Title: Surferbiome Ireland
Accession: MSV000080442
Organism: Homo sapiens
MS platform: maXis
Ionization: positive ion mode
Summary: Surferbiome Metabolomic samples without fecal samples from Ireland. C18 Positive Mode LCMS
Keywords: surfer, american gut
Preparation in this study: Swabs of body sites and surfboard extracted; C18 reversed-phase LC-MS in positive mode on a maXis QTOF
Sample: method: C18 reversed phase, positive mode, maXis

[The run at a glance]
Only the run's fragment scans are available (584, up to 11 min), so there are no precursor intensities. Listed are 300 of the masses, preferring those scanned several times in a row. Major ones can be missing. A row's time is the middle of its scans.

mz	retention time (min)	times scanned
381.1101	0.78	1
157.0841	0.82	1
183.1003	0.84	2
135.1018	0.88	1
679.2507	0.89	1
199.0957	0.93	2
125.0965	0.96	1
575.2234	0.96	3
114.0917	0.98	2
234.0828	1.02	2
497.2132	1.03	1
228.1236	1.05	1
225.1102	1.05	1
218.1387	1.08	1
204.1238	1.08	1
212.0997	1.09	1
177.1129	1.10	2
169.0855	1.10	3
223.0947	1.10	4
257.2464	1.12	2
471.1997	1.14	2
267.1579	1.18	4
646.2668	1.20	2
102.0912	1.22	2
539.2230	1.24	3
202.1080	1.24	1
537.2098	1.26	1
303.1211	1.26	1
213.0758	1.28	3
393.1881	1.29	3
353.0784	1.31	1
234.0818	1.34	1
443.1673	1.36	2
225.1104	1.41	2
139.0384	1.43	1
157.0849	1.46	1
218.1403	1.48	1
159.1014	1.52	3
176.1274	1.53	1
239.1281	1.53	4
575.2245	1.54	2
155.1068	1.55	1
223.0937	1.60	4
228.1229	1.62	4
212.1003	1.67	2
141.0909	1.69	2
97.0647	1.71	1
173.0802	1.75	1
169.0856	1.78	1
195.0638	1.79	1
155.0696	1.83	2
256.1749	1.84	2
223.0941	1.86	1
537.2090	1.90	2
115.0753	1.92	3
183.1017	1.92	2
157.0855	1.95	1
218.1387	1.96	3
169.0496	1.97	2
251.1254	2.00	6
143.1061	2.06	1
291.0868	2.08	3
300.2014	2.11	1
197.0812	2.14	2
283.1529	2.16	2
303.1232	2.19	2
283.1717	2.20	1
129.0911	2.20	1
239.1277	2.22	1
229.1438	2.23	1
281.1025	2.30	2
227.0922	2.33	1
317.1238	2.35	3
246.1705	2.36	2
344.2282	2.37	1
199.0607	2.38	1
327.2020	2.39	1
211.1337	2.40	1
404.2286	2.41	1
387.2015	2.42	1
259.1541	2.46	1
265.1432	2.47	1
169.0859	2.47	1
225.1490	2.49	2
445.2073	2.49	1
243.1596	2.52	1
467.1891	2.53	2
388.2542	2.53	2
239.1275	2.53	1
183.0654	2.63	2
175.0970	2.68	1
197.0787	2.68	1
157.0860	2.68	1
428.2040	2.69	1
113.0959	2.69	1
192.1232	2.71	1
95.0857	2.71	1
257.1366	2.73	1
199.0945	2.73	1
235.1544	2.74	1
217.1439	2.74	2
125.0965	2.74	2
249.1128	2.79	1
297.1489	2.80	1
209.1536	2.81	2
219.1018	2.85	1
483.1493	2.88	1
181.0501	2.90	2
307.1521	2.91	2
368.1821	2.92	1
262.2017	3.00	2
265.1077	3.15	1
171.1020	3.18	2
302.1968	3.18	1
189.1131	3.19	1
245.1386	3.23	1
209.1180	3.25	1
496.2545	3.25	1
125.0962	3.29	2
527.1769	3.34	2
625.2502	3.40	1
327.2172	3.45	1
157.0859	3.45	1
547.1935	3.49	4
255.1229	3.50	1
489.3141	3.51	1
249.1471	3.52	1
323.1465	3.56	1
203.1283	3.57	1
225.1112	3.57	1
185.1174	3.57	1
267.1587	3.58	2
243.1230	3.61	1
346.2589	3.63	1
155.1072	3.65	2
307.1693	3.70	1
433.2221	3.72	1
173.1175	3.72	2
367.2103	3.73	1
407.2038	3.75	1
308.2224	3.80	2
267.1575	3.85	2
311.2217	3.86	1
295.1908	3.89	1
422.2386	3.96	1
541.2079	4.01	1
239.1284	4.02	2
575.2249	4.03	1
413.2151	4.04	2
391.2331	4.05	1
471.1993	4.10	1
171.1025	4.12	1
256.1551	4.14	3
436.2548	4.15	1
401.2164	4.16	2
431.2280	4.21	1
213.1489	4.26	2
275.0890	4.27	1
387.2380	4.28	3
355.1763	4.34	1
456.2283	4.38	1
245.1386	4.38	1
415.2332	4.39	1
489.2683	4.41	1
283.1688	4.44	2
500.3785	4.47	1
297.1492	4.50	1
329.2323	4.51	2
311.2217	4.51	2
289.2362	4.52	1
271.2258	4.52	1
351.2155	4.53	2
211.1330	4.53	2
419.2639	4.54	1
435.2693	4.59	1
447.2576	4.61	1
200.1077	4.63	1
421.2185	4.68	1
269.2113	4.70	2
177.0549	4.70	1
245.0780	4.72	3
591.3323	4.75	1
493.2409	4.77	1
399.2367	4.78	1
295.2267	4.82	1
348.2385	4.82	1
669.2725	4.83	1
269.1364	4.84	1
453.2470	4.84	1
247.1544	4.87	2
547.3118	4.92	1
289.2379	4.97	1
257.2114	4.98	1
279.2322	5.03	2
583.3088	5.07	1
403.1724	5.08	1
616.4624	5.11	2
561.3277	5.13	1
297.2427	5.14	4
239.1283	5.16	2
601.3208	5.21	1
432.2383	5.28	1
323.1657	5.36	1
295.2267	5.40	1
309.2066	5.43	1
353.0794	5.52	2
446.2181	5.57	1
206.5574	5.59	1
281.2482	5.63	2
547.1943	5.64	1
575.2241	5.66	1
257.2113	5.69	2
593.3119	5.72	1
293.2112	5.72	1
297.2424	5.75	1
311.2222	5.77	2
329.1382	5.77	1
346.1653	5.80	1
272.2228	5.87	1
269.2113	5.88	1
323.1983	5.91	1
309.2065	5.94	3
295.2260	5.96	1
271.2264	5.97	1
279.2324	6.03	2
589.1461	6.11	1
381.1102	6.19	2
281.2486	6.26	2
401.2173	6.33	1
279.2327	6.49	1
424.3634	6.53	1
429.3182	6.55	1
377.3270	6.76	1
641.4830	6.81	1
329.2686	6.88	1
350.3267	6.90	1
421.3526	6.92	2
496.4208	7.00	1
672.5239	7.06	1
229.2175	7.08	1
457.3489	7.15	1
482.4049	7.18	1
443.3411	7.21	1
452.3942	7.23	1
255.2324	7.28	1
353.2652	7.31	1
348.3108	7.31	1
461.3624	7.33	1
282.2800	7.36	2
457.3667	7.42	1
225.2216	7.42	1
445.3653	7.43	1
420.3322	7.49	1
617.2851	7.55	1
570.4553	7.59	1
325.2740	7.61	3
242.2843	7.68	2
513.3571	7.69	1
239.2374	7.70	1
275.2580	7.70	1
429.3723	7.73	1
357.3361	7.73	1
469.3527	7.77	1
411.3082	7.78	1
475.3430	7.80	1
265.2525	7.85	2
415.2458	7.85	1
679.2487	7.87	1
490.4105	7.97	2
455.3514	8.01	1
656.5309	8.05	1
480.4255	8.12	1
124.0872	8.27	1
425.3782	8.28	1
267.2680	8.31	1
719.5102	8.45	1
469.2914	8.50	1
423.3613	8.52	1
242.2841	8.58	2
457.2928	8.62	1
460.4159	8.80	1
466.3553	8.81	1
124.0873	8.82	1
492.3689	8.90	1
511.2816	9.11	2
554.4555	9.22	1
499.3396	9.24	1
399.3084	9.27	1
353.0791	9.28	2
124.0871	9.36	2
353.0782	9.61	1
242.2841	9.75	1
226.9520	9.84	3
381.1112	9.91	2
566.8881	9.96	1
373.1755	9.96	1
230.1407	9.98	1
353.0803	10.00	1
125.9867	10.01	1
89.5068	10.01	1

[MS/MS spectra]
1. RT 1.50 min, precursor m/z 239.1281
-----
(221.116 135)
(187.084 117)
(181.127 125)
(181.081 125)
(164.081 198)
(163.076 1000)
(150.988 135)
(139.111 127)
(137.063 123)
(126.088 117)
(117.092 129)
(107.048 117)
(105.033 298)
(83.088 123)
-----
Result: C13H19O4+; most likely C13H18O4 as [M+H]+. No structure assigned.
Structure candidates for C13H18O4 [M+H]+, most likely first:
- 0.29 1-(2-hydroxypropoxy)propan-2-yl benzoate, CC(O)COCC(C)OC(=O)c1ccccc1
- 0.04 1-(1-hydroxypropan-2-yloxy)propan-2-yl benzoate, CC(CO)OCC(C)OC(=O)c1ccccc1
- 0.67 something else
Fragment ions:
- m/z 105.033 C7H5O+
- m/z 107.048 C7H7O+
- m/z 139.111 C9H15O+
- m/z 163.076 C10H11O2+
- m/z 221.116 C13H17O3+

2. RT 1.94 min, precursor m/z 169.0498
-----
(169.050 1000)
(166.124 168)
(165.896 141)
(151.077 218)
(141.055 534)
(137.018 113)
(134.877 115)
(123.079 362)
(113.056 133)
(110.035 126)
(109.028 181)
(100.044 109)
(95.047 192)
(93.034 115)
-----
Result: C8H9O4+; most likely C8H8O4 as [M+H]+. No structure assigned.

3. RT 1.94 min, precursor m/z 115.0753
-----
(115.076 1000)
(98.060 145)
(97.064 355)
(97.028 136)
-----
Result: C6H11O2+; most likely C6H10O2 as [M+H]+. No structure assigned.
Structure candidates for C6H10O2 [M+H]+, most likely first:
- 0.26 Gamma-Caprolactone, CCC1CCC(=O)O1
- 0.74 something else
Fragment ions:
- m/z 97.064 C6H9O+
- m/z 115.076 precursor

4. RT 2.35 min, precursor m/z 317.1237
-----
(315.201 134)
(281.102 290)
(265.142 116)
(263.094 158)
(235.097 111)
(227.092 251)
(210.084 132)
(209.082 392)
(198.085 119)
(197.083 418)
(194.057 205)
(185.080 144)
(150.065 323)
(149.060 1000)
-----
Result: C14H21O8+; most likely C14H20O8 as [M+H]+. No structure assigned.
Fragment ions:
- m/z 149.060 C9H9O2+
- m/z 185.080 C9H13O4+
- m/z 194.057 C10H10O4+•
- m/z 209.082 C11H13O4+
- m/z 227.092 C11H15O5+
- m/z 235.097 C13H15O4+
- m/z 281.102 C14H17O6+

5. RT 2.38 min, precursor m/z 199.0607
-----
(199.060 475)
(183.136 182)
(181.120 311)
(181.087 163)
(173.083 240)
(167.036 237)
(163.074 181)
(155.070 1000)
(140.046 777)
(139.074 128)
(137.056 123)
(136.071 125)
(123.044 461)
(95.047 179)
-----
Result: Tentatively Syringic acid, COc1cc(C(=O)O)cc(OC)c1O or a related isomer (C9H10O5, [M+H]+).

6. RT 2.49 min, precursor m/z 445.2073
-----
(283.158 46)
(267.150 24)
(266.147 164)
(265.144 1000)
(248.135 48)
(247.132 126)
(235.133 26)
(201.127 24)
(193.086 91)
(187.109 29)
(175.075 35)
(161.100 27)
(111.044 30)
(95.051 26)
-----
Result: Level 3: C21H32O10 | [M+H]+ | CC(C=CC1(O)C2(C)COC1(C)CC(OC1OC(CO)C(O)C(O)C1O)C2)=CC(=O)O or isomer.
Fragment ions:
- m/z 111.044 C6H7O2+
- m/z 193.086 C11H13O3+
- m/z 235.133 C14H19O3+
- m/z 247.132 C15H19O3+
- m/z 265.144 C15H21O4+

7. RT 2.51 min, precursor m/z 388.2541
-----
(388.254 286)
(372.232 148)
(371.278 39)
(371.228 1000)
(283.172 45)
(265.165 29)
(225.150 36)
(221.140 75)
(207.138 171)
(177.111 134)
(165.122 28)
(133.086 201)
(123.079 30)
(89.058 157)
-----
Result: [M+NH4]+ of C16H34O9, probably Octaethylene glycol, OCCOCCOCCOCCOCCOCCOCCOCCO. This scan alone may not settle the call.
Structure candidates for C16H34O9 [M+NH4]+, most likely first:
- 0.82 Octaethylene glycol, OCCOCCOCCOCCOCCOCCOCCOCCO
- 0.18 something else
Fragment ions:
- m/z 133.086 C6H13O3+ from *CCOCCOCCO
- m/z 207.138 C13H19O2+
- m/z 371.228 C16H35O9+
- m/z 388.254 precursor

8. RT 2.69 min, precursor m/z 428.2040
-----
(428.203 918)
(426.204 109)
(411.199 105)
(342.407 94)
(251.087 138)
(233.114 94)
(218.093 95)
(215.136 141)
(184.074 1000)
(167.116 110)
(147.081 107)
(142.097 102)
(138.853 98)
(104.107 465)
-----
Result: Tentatively the lipid LPC 9:1;O2 (C17H34NO9P, [M+H]+). This scan alone may not settle the call.
Fragment ions:
- m/z 104.107 C5H14NO+
- m/z 147.081 C10H11O+
- m/z 184.074 C5H15NO4P+
- m/z 218.093 C9H17NO3P+
- m/z 428.203 precursor

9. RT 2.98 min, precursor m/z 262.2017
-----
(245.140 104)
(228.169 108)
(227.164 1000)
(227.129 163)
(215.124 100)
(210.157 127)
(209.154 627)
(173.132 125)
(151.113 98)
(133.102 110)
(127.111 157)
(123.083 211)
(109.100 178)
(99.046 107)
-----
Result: C13H28NO4+; most likely C13H24O4 as [M+NH4]+. No structure assigned. This scan alone may not settle the call.
Fragment ions:
- m/z 127.111 C8H15O+
- m/z 133.102 C10H13+
- m/z 173.132 C13H17+
- m/z 209.154 C13H21O2+
- m/z 227.164 C13H23O3+

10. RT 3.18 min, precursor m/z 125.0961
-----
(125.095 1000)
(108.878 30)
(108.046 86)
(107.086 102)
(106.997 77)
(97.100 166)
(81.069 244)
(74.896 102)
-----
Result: C8H13O+; most likely C8H12O as [M+H]+. No structure assigned.

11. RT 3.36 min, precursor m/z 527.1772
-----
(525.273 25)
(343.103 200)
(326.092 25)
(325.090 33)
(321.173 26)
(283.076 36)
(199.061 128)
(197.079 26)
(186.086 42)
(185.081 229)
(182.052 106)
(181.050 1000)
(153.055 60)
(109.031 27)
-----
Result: Tentatively COc1cc(C(=O)OCC2OC(Oc3cc(OC)c(OC)c(OC)c3)C(O)C(O)C2O)cc(OC)c1O or a related isomer (C24H30O13, [M+H]+). Likely class: Tannins.
Structure candidates for C24H30O13 [M+H]+, most likely first:
- 0.12 COc1cc(C(=O)OCC2OC(Oc3cc(OC)c(OC)c(OC)c3)C(O)C(O)C2O)cc(OC)c1O
- 0.04 COc1cc(OC)c(OC2OC(COC(=O)c3cc(OC)c(O)c(OC)c3)C(O)C(O)C2O)c(OC)c1 (in silico)
- 0.84 something else
Fragment ions:
- m/z 153.055 C8H9O3+
- m/z 181.050 C9H9O4+
- m/z 185.081 C9H13O4+
- m/z 199.061 C9H11O5+
- m/z 343.103 C15H19O9+

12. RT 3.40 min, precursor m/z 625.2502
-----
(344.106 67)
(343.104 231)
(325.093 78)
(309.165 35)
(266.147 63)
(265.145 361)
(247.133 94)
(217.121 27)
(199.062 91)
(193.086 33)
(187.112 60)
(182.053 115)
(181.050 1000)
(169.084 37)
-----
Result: Tentatively COc1cc(C(=O)OCC2OC(OC3CC4(C)COC(C)(C3)C4(O)C=CC(C)=CC(=O)O)C(O)C(O)C2O)cc(OC)c1O or a related isomer (C30H40O14, [M+H]+).
Fragment ions:
- m/z 181.050 C9H9O4+
- m/z 187.112 C13H15O+
- m/z 247.133 C15H19O3+
- m/z 265.145 C15H21O4+
- m/z 325.093 C15H17O8+
- m/z 343.104 C15H19O9+

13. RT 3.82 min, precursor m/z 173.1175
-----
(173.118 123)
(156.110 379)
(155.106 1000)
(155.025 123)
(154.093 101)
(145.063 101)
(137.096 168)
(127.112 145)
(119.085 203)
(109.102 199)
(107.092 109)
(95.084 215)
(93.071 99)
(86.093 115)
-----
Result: C9H17O3+; most likely C9H16O3 as [M+H]+. No structure assigned. This scan alone may not settle the call.
Structure candidates for C9H16O3 [M+H]+, most likely first:
- 0.22 Hexacyclonate, O=C(O)CC1(CO)CCCCC1
- 0.08 6-(2-hydroxybutyl)oxan-2-one, CCC(O)CC1CCCC(=O)O1
- 0.07 FA 9:1+1O, O=CCCCCCCCC(=O)O
- 0.06 8-oxo-nonanoic acid, CC(=O)CCCCCCC(=O)O
- 0.57 something else
Fragment ions:
- m/z 109.102 C8H13+
- m/z 119.085 C9H11+
- m/z 127.112 C8H15O+
- m/z 137.096 C9H13O+
- m/z 155.106 C9H15O2+
- m/z 173.118 precursor

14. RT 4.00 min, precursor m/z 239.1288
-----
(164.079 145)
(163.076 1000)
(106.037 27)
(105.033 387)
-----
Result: C13H19O4+; most likely C13H18O4 as [M+H]+. No structure assigned.
Fragment ions:
- m/z 105.033 C7H5O+
- m/z 163.076 C10H11O2+

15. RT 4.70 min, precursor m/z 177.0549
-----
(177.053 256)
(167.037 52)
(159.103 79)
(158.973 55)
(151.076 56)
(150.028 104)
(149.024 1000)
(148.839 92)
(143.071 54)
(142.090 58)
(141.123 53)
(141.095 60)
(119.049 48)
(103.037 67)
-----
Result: Tentatively Monoethyl phthalate, CCOC(=O)c1ccccc1C(=O)O (C10H10O4, [M+H-H2O]+). This scan alone may not settle the call.
Structure candidates for C10H10O4 [M+H-H2O]+, most likely first:
- 0.70 Monoethyl phthalate, CCOC(=O)c1ccccc1C(=O)O
- 0.30 something else
Fragment ions:
- m/z 119.049 C8H7O+
- m/z 149.024 C8H5O3+
- m/z 177.053 precursor

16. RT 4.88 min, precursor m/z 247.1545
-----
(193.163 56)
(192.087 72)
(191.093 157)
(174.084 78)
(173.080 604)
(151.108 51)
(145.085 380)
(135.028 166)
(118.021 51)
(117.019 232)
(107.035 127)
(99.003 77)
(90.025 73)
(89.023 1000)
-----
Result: C12H23O5+; most likely C12H22O5 as [M+H]+. No structure assigned. This scan alone may not settle the call.
Structure candidates for C12H22O5 [M+H]+, most likely first:
- 0.17 dibutyl (s)-malate, CCCCOC(=O)CC(O)C(=O)OCCCC
- 0.83 something else
Fragment ions:
- m/z 89.023 C3H5O3+
- m/z 145.085 C7H13O3+
- m/z 173.080 C8H13O4+

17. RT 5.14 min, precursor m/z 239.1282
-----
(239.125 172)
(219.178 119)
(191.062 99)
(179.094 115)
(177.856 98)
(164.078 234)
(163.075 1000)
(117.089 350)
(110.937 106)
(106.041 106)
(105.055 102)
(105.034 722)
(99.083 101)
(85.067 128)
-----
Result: C13H19O4+; most likely C13H18O4 as [M+H]+. No structure assigned.
Structure candidates for C13H18O4 [M+H]+, most likely first:
- 0.38 1-(2-hydroxypropoxy)propan-2-yl benzoate, CC(O)COCC(C)OC(=O)c1ccccc1
- 0.10 1-(1-hydroxypropan-2-yloxy)propan-2-yl benzoate, CC(CO)OCC(C)OC(=O)c1ccccc1
- 0.52 something else
Fragment ions:
- m/z 105.034 C7H5O+
- m/z 105.055 C4H9O3+
- m/z 106.041 C7H6O+•
- m/z 163.075 C10H11O2+
- m/z 239.125 precursor

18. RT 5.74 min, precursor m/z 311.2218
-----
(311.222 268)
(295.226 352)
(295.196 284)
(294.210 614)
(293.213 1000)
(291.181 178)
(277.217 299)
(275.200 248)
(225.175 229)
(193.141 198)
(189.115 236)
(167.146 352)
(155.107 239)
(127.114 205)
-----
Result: C18H31O4+; most likely C18H30O4 as [M+H]+. No structure assigned. Much of the strong signal is not assigned to this ion.

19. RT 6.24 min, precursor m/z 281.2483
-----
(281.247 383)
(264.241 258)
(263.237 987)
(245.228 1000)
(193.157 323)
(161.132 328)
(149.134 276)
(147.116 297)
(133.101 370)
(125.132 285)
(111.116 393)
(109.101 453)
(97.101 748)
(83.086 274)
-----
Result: C18H33O2+; most likely C18H32O2 as [M+H]+. No structure assigned.
Fragment ions:
- m/z 83.086 C6H11+
- m/z 97.101 C7H13+
- m/z 109.101 C8H13+
- m/z 111.116 C8H15+
- m/z 125.132 C9H17+
- m/z 133.101 C10H13+
- m/z 147.116 C11H15+
- m/z 245.228 C18H29+
- m/z 263.237 C18H31O+
- m/z 281.247 precursor

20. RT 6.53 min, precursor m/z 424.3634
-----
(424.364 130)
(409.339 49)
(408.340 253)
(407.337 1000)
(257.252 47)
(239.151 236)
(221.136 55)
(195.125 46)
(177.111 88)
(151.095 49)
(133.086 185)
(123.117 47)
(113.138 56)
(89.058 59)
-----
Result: [M+NH4]+ of C22H46O6; probably Laureth-5, CCCCCCCCCCCCOCCOCCOCCOCCOCCO or a near isomer. This scan alone may not settle the call.
Fragment ions:
- m/z 123.117 C9H15+
- m/z 407.337 C22H47O6+
- m/z 424.364 precursor

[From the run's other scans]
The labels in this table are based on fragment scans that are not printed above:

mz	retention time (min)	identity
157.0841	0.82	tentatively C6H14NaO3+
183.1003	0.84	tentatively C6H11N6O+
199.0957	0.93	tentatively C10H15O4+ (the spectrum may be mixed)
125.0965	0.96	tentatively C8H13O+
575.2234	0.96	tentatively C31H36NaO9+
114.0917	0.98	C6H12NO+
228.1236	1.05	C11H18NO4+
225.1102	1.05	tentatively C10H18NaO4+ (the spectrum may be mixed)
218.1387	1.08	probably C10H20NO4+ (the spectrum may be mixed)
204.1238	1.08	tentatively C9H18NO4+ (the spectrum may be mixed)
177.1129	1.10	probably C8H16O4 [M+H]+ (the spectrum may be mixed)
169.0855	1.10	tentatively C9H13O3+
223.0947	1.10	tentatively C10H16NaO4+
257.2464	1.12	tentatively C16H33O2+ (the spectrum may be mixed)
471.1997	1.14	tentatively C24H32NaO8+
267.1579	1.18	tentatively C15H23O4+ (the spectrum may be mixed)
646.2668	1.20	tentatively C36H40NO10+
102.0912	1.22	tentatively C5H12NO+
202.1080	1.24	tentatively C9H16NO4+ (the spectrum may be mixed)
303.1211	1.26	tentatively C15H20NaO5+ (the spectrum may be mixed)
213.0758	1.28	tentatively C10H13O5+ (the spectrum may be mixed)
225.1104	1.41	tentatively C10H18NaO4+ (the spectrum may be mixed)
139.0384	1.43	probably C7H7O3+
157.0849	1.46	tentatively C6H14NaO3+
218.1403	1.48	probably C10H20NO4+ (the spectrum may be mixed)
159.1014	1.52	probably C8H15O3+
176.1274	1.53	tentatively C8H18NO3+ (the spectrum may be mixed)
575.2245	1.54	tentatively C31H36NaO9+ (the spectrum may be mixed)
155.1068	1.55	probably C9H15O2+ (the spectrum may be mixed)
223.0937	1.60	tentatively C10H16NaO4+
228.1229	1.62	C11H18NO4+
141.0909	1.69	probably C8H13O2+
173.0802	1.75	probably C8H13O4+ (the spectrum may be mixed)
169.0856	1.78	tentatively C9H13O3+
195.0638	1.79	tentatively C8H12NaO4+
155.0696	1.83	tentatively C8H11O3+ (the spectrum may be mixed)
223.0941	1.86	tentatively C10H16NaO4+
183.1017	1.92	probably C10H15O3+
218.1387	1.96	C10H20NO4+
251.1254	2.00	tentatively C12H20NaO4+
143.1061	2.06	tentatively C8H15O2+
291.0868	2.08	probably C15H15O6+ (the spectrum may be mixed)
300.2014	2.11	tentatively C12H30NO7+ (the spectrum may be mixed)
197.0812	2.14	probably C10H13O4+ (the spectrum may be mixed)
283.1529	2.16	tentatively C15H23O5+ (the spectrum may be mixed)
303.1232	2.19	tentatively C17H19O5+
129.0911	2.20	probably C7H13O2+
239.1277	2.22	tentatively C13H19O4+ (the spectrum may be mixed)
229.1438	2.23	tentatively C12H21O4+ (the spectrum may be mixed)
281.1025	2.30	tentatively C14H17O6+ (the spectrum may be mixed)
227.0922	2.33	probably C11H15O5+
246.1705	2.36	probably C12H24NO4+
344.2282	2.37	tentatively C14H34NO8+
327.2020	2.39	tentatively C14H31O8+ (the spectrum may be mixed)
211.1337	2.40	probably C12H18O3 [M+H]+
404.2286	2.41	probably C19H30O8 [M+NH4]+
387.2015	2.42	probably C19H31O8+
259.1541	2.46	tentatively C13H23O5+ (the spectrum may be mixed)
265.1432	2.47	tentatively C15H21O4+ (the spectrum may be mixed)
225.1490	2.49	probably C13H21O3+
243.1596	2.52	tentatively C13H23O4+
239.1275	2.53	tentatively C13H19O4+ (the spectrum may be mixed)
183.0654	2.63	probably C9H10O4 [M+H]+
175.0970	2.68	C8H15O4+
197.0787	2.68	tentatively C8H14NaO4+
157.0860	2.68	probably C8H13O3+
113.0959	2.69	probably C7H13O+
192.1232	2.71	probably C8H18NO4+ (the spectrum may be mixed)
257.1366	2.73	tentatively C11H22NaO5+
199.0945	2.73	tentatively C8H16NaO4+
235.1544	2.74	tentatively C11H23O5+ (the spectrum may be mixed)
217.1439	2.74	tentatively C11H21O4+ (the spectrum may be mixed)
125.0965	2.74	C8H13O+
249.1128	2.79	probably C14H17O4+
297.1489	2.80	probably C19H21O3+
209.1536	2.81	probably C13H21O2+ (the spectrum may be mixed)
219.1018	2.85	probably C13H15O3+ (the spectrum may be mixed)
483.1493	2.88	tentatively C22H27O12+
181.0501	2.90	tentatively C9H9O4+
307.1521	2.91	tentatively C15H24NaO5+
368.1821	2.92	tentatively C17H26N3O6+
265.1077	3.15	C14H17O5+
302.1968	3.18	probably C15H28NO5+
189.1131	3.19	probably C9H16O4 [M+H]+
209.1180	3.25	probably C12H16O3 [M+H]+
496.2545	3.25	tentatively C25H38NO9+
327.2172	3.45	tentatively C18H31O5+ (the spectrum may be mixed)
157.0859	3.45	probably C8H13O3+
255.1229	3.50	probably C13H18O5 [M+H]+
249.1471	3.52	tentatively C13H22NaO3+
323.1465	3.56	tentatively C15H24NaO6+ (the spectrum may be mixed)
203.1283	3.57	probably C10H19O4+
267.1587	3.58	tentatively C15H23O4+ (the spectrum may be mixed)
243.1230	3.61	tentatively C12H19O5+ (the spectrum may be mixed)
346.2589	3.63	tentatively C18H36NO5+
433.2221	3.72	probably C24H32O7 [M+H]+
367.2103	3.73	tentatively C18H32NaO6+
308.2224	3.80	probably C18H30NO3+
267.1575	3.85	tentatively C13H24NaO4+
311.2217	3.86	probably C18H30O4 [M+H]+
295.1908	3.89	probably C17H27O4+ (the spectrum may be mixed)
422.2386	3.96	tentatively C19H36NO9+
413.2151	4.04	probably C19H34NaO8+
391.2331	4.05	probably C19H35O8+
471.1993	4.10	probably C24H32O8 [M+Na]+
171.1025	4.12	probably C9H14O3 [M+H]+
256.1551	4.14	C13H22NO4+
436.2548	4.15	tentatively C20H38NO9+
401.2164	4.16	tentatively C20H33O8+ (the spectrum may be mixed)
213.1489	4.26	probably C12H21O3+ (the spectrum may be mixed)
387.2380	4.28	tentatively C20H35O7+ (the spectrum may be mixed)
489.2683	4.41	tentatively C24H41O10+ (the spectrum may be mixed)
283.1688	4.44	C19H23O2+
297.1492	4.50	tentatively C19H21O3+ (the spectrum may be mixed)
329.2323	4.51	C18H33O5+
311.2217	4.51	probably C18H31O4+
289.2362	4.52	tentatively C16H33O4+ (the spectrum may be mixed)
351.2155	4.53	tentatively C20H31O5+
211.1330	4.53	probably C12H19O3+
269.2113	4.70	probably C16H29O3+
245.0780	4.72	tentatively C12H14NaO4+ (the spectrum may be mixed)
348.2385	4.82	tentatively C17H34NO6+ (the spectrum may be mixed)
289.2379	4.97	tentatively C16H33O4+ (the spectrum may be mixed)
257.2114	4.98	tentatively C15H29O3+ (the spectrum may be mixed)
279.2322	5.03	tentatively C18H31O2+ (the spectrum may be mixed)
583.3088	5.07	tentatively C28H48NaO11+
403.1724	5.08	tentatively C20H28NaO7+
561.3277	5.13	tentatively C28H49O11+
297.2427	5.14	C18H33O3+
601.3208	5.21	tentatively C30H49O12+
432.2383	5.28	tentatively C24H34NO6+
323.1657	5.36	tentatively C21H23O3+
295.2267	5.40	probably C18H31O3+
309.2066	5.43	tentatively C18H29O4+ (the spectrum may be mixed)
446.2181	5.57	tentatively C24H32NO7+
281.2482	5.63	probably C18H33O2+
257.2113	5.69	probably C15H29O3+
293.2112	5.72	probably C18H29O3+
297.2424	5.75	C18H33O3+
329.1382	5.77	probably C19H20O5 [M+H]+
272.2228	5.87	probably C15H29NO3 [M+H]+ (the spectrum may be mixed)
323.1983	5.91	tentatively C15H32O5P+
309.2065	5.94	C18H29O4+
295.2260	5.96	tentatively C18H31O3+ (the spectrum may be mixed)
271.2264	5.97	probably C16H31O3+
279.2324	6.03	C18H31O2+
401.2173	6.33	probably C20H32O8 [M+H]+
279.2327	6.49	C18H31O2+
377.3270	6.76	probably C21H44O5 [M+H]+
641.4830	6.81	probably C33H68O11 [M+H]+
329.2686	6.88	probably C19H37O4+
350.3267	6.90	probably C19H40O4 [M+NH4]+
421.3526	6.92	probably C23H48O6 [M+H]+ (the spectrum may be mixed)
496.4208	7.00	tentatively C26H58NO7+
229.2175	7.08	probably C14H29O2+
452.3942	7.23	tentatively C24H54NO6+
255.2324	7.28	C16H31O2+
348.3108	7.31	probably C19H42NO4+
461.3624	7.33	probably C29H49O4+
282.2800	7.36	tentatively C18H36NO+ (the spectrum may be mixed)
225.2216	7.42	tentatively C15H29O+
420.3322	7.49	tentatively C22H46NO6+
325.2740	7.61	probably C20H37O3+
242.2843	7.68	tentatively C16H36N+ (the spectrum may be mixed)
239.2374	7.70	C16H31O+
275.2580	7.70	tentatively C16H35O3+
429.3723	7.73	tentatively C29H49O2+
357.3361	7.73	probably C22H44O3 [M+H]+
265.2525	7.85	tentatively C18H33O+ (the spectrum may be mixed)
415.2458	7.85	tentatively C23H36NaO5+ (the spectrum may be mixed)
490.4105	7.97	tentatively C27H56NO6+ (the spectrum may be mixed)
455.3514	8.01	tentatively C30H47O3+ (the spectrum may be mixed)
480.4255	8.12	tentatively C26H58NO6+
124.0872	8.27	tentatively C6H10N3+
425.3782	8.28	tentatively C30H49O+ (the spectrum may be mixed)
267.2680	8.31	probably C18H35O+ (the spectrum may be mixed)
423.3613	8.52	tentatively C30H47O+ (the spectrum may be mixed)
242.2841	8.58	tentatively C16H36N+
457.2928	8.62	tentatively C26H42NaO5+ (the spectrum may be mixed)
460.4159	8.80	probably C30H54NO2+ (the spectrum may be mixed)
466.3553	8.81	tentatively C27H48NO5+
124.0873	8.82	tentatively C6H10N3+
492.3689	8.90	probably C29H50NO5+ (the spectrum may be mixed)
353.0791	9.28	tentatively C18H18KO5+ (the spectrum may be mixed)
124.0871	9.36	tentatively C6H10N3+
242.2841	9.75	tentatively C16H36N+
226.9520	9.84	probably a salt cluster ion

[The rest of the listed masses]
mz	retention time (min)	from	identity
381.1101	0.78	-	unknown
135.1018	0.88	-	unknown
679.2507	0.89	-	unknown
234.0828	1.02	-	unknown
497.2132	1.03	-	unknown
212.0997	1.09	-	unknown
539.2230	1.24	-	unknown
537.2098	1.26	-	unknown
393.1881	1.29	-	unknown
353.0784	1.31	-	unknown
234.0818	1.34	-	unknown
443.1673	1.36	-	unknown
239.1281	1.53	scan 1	probably C13H18O4 [M+H]+
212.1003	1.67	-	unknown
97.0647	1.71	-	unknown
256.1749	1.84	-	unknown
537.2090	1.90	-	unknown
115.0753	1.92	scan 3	probably C6H10O2 [M+H]+
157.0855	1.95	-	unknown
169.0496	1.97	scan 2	probably C8H8O4 [M+H]+
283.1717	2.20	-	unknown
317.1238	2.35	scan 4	probably C14H20O8 [M+H]+
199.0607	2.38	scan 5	tentatively Syringic acid or an isomer, C9H10O5 [M+H]+
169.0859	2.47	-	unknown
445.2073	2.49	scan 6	tentatively CC(C=CC1(O)C2(C)COC1(C)CC(OC1OC(CO)C(O)C(O)C1O)C2)=CC(=O)O or an isomer, C21H32O10 [M+H]+
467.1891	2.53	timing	probably [M+Na]+ of the molecule that gives 445.2073 (C21H32O10)
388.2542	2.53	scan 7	likely Octaethylene glycol, C16H34O9 [M+NH4]+, usually a lab contaminant
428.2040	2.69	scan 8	tentatively LPC 9:1;O2, C17H34NO9P [M+H]+
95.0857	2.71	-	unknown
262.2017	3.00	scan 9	probably C13H24O4 [M+NH4]+
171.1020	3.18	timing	probably [M+H-H2O]+ of the molecule that gives 189.1131 (C9H16O4)
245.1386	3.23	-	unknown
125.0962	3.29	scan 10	probably C8H12O [M+H]+
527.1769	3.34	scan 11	tentatively COc1cc(C(=O)OCC2OC(Oc3cc(OC)c(OC)c(OC)c3)C(O)C(O)C2O)cc(OC)c1O or an isomer, C24H30O13 [M+H]+
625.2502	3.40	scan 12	tentatively COc1cc(C(=O)OCC2OC(OC3CC4(C)COC(C)(C3)C4(O)C=CC(C)=CC(=O)O)C(O)C(O)C2O)cc(OC)c1O or an isomer, C30H40O14 [M+H]+
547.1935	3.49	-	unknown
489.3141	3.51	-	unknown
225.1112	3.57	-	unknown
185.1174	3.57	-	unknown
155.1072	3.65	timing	probably [M+H-H2O]+ of the molecule that gives 173.1175 (C9H16O3)
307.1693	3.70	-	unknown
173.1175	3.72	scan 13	probably C9H16O3 [M+H]+
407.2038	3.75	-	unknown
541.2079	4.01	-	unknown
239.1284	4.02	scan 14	probably C13H18O4 [M+H]+
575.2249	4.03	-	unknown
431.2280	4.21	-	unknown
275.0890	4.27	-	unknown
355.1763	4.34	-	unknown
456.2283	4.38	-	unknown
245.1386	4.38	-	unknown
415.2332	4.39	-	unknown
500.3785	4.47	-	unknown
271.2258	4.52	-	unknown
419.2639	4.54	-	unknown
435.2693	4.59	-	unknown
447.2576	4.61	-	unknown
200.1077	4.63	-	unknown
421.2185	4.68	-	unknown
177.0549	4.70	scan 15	tentatively Monoethyl phthalate, C10H10O4 [M+H-H2O]+, usually a lab contaminant
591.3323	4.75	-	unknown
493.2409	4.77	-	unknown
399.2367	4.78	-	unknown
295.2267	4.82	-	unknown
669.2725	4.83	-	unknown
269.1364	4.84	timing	probably [M+Na]+ of the molecule that gives 247.1544 (C12H22O5)
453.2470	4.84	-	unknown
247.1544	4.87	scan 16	probably C12H22O5 [M+H]+
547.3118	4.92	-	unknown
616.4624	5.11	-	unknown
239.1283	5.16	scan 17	probably C13H18O4 [M+H]+
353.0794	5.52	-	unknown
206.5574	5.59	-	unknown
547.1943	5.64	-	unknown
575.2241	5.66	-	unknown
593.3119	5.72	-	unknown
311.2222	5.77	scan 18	probably C18H30O4 [M+H]+ (the spectrum may be mixed)
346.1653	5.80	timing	probably [M+NH4]+ of the molecule that gives 329.1382 (C19H20O5)
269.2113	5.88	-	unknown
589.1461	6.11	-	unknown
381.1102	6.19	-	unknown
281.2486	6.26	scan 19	probably C18H32O2 [M+H]+
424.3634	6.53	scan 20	likely Laureth-5 or an isomer, C22H46O6 [M+NH4]+, usually a lab contaminant
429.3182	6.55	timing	probably [M+Na]+ of the molecule that gives 424.3634 (likely Laureth-5 or an isomer), usually a lab contaminant
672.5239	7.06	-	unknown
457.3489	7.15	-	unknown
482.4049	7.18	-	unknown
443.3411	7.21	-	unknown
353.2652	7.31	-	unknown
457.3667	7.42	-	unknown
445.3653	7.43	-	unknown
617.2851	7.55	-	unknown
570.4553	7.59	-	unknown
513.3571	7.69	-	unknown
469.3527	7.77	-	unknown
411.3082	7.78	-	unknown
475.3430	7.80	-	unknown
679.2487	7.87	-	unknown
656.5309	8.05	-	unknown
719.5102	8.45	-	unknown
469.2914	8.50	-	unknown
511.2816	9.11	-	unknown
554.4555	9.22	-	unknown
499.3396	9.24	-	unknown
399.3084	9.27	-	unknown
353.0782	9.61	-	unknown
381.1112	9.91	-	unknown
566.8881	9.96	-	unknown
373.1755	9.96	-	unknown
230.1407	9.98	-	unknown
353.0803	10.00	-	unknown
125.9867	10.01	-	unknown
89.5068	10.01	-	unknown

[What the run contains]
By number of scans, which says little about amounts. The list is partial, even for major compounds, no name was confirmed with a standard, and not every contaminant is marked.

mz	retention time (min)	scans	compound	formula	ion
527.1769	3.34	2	tentatively COc1cc(C(=O)OCC2OC(Oc3cc(OC)c(OC)c(OC)c3)C(O)C(O)C2O)cc(OC)c1O or an isomer	C24H30O13	[M+H]+
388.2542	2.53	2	likely Octaethylene glycol, usually a lab contaminant	C16H34O9	[M+NH4]+
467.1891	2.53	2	tentatively CC(C=CC1(O)C2(C)COC1(C)CC(OC1OC(CO)C(O)C(O)C1O)C2)=CC(=O)O or an isomer	C21H32O10	probably [M+Na]+
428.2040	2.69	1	tentatively LPC 9:1;O2	C17H34NO9P	[M+H]+
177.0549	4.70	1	tentatively Monoethyl phthalate, usually a lab contaminant	C10H10O4	[M+H-H2O]+
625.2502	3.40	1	tentatively COc1cc(C(=O)OCC2OC(OC3CC4(C)COC(C)(C3)C4(O)C=CC(C)=CC(=O)O)C(O)C(O)C2O)cc(OC)c1O or an isomer	C30H40O14	[M+H]+
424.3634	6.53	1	likely Laureth-5 or an isomer, usually a lab contaminant	C22H46O6	[M+NH4]+
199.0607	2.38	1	tentatively Syringic acid or an isomer	C9H10O5	[M+H]+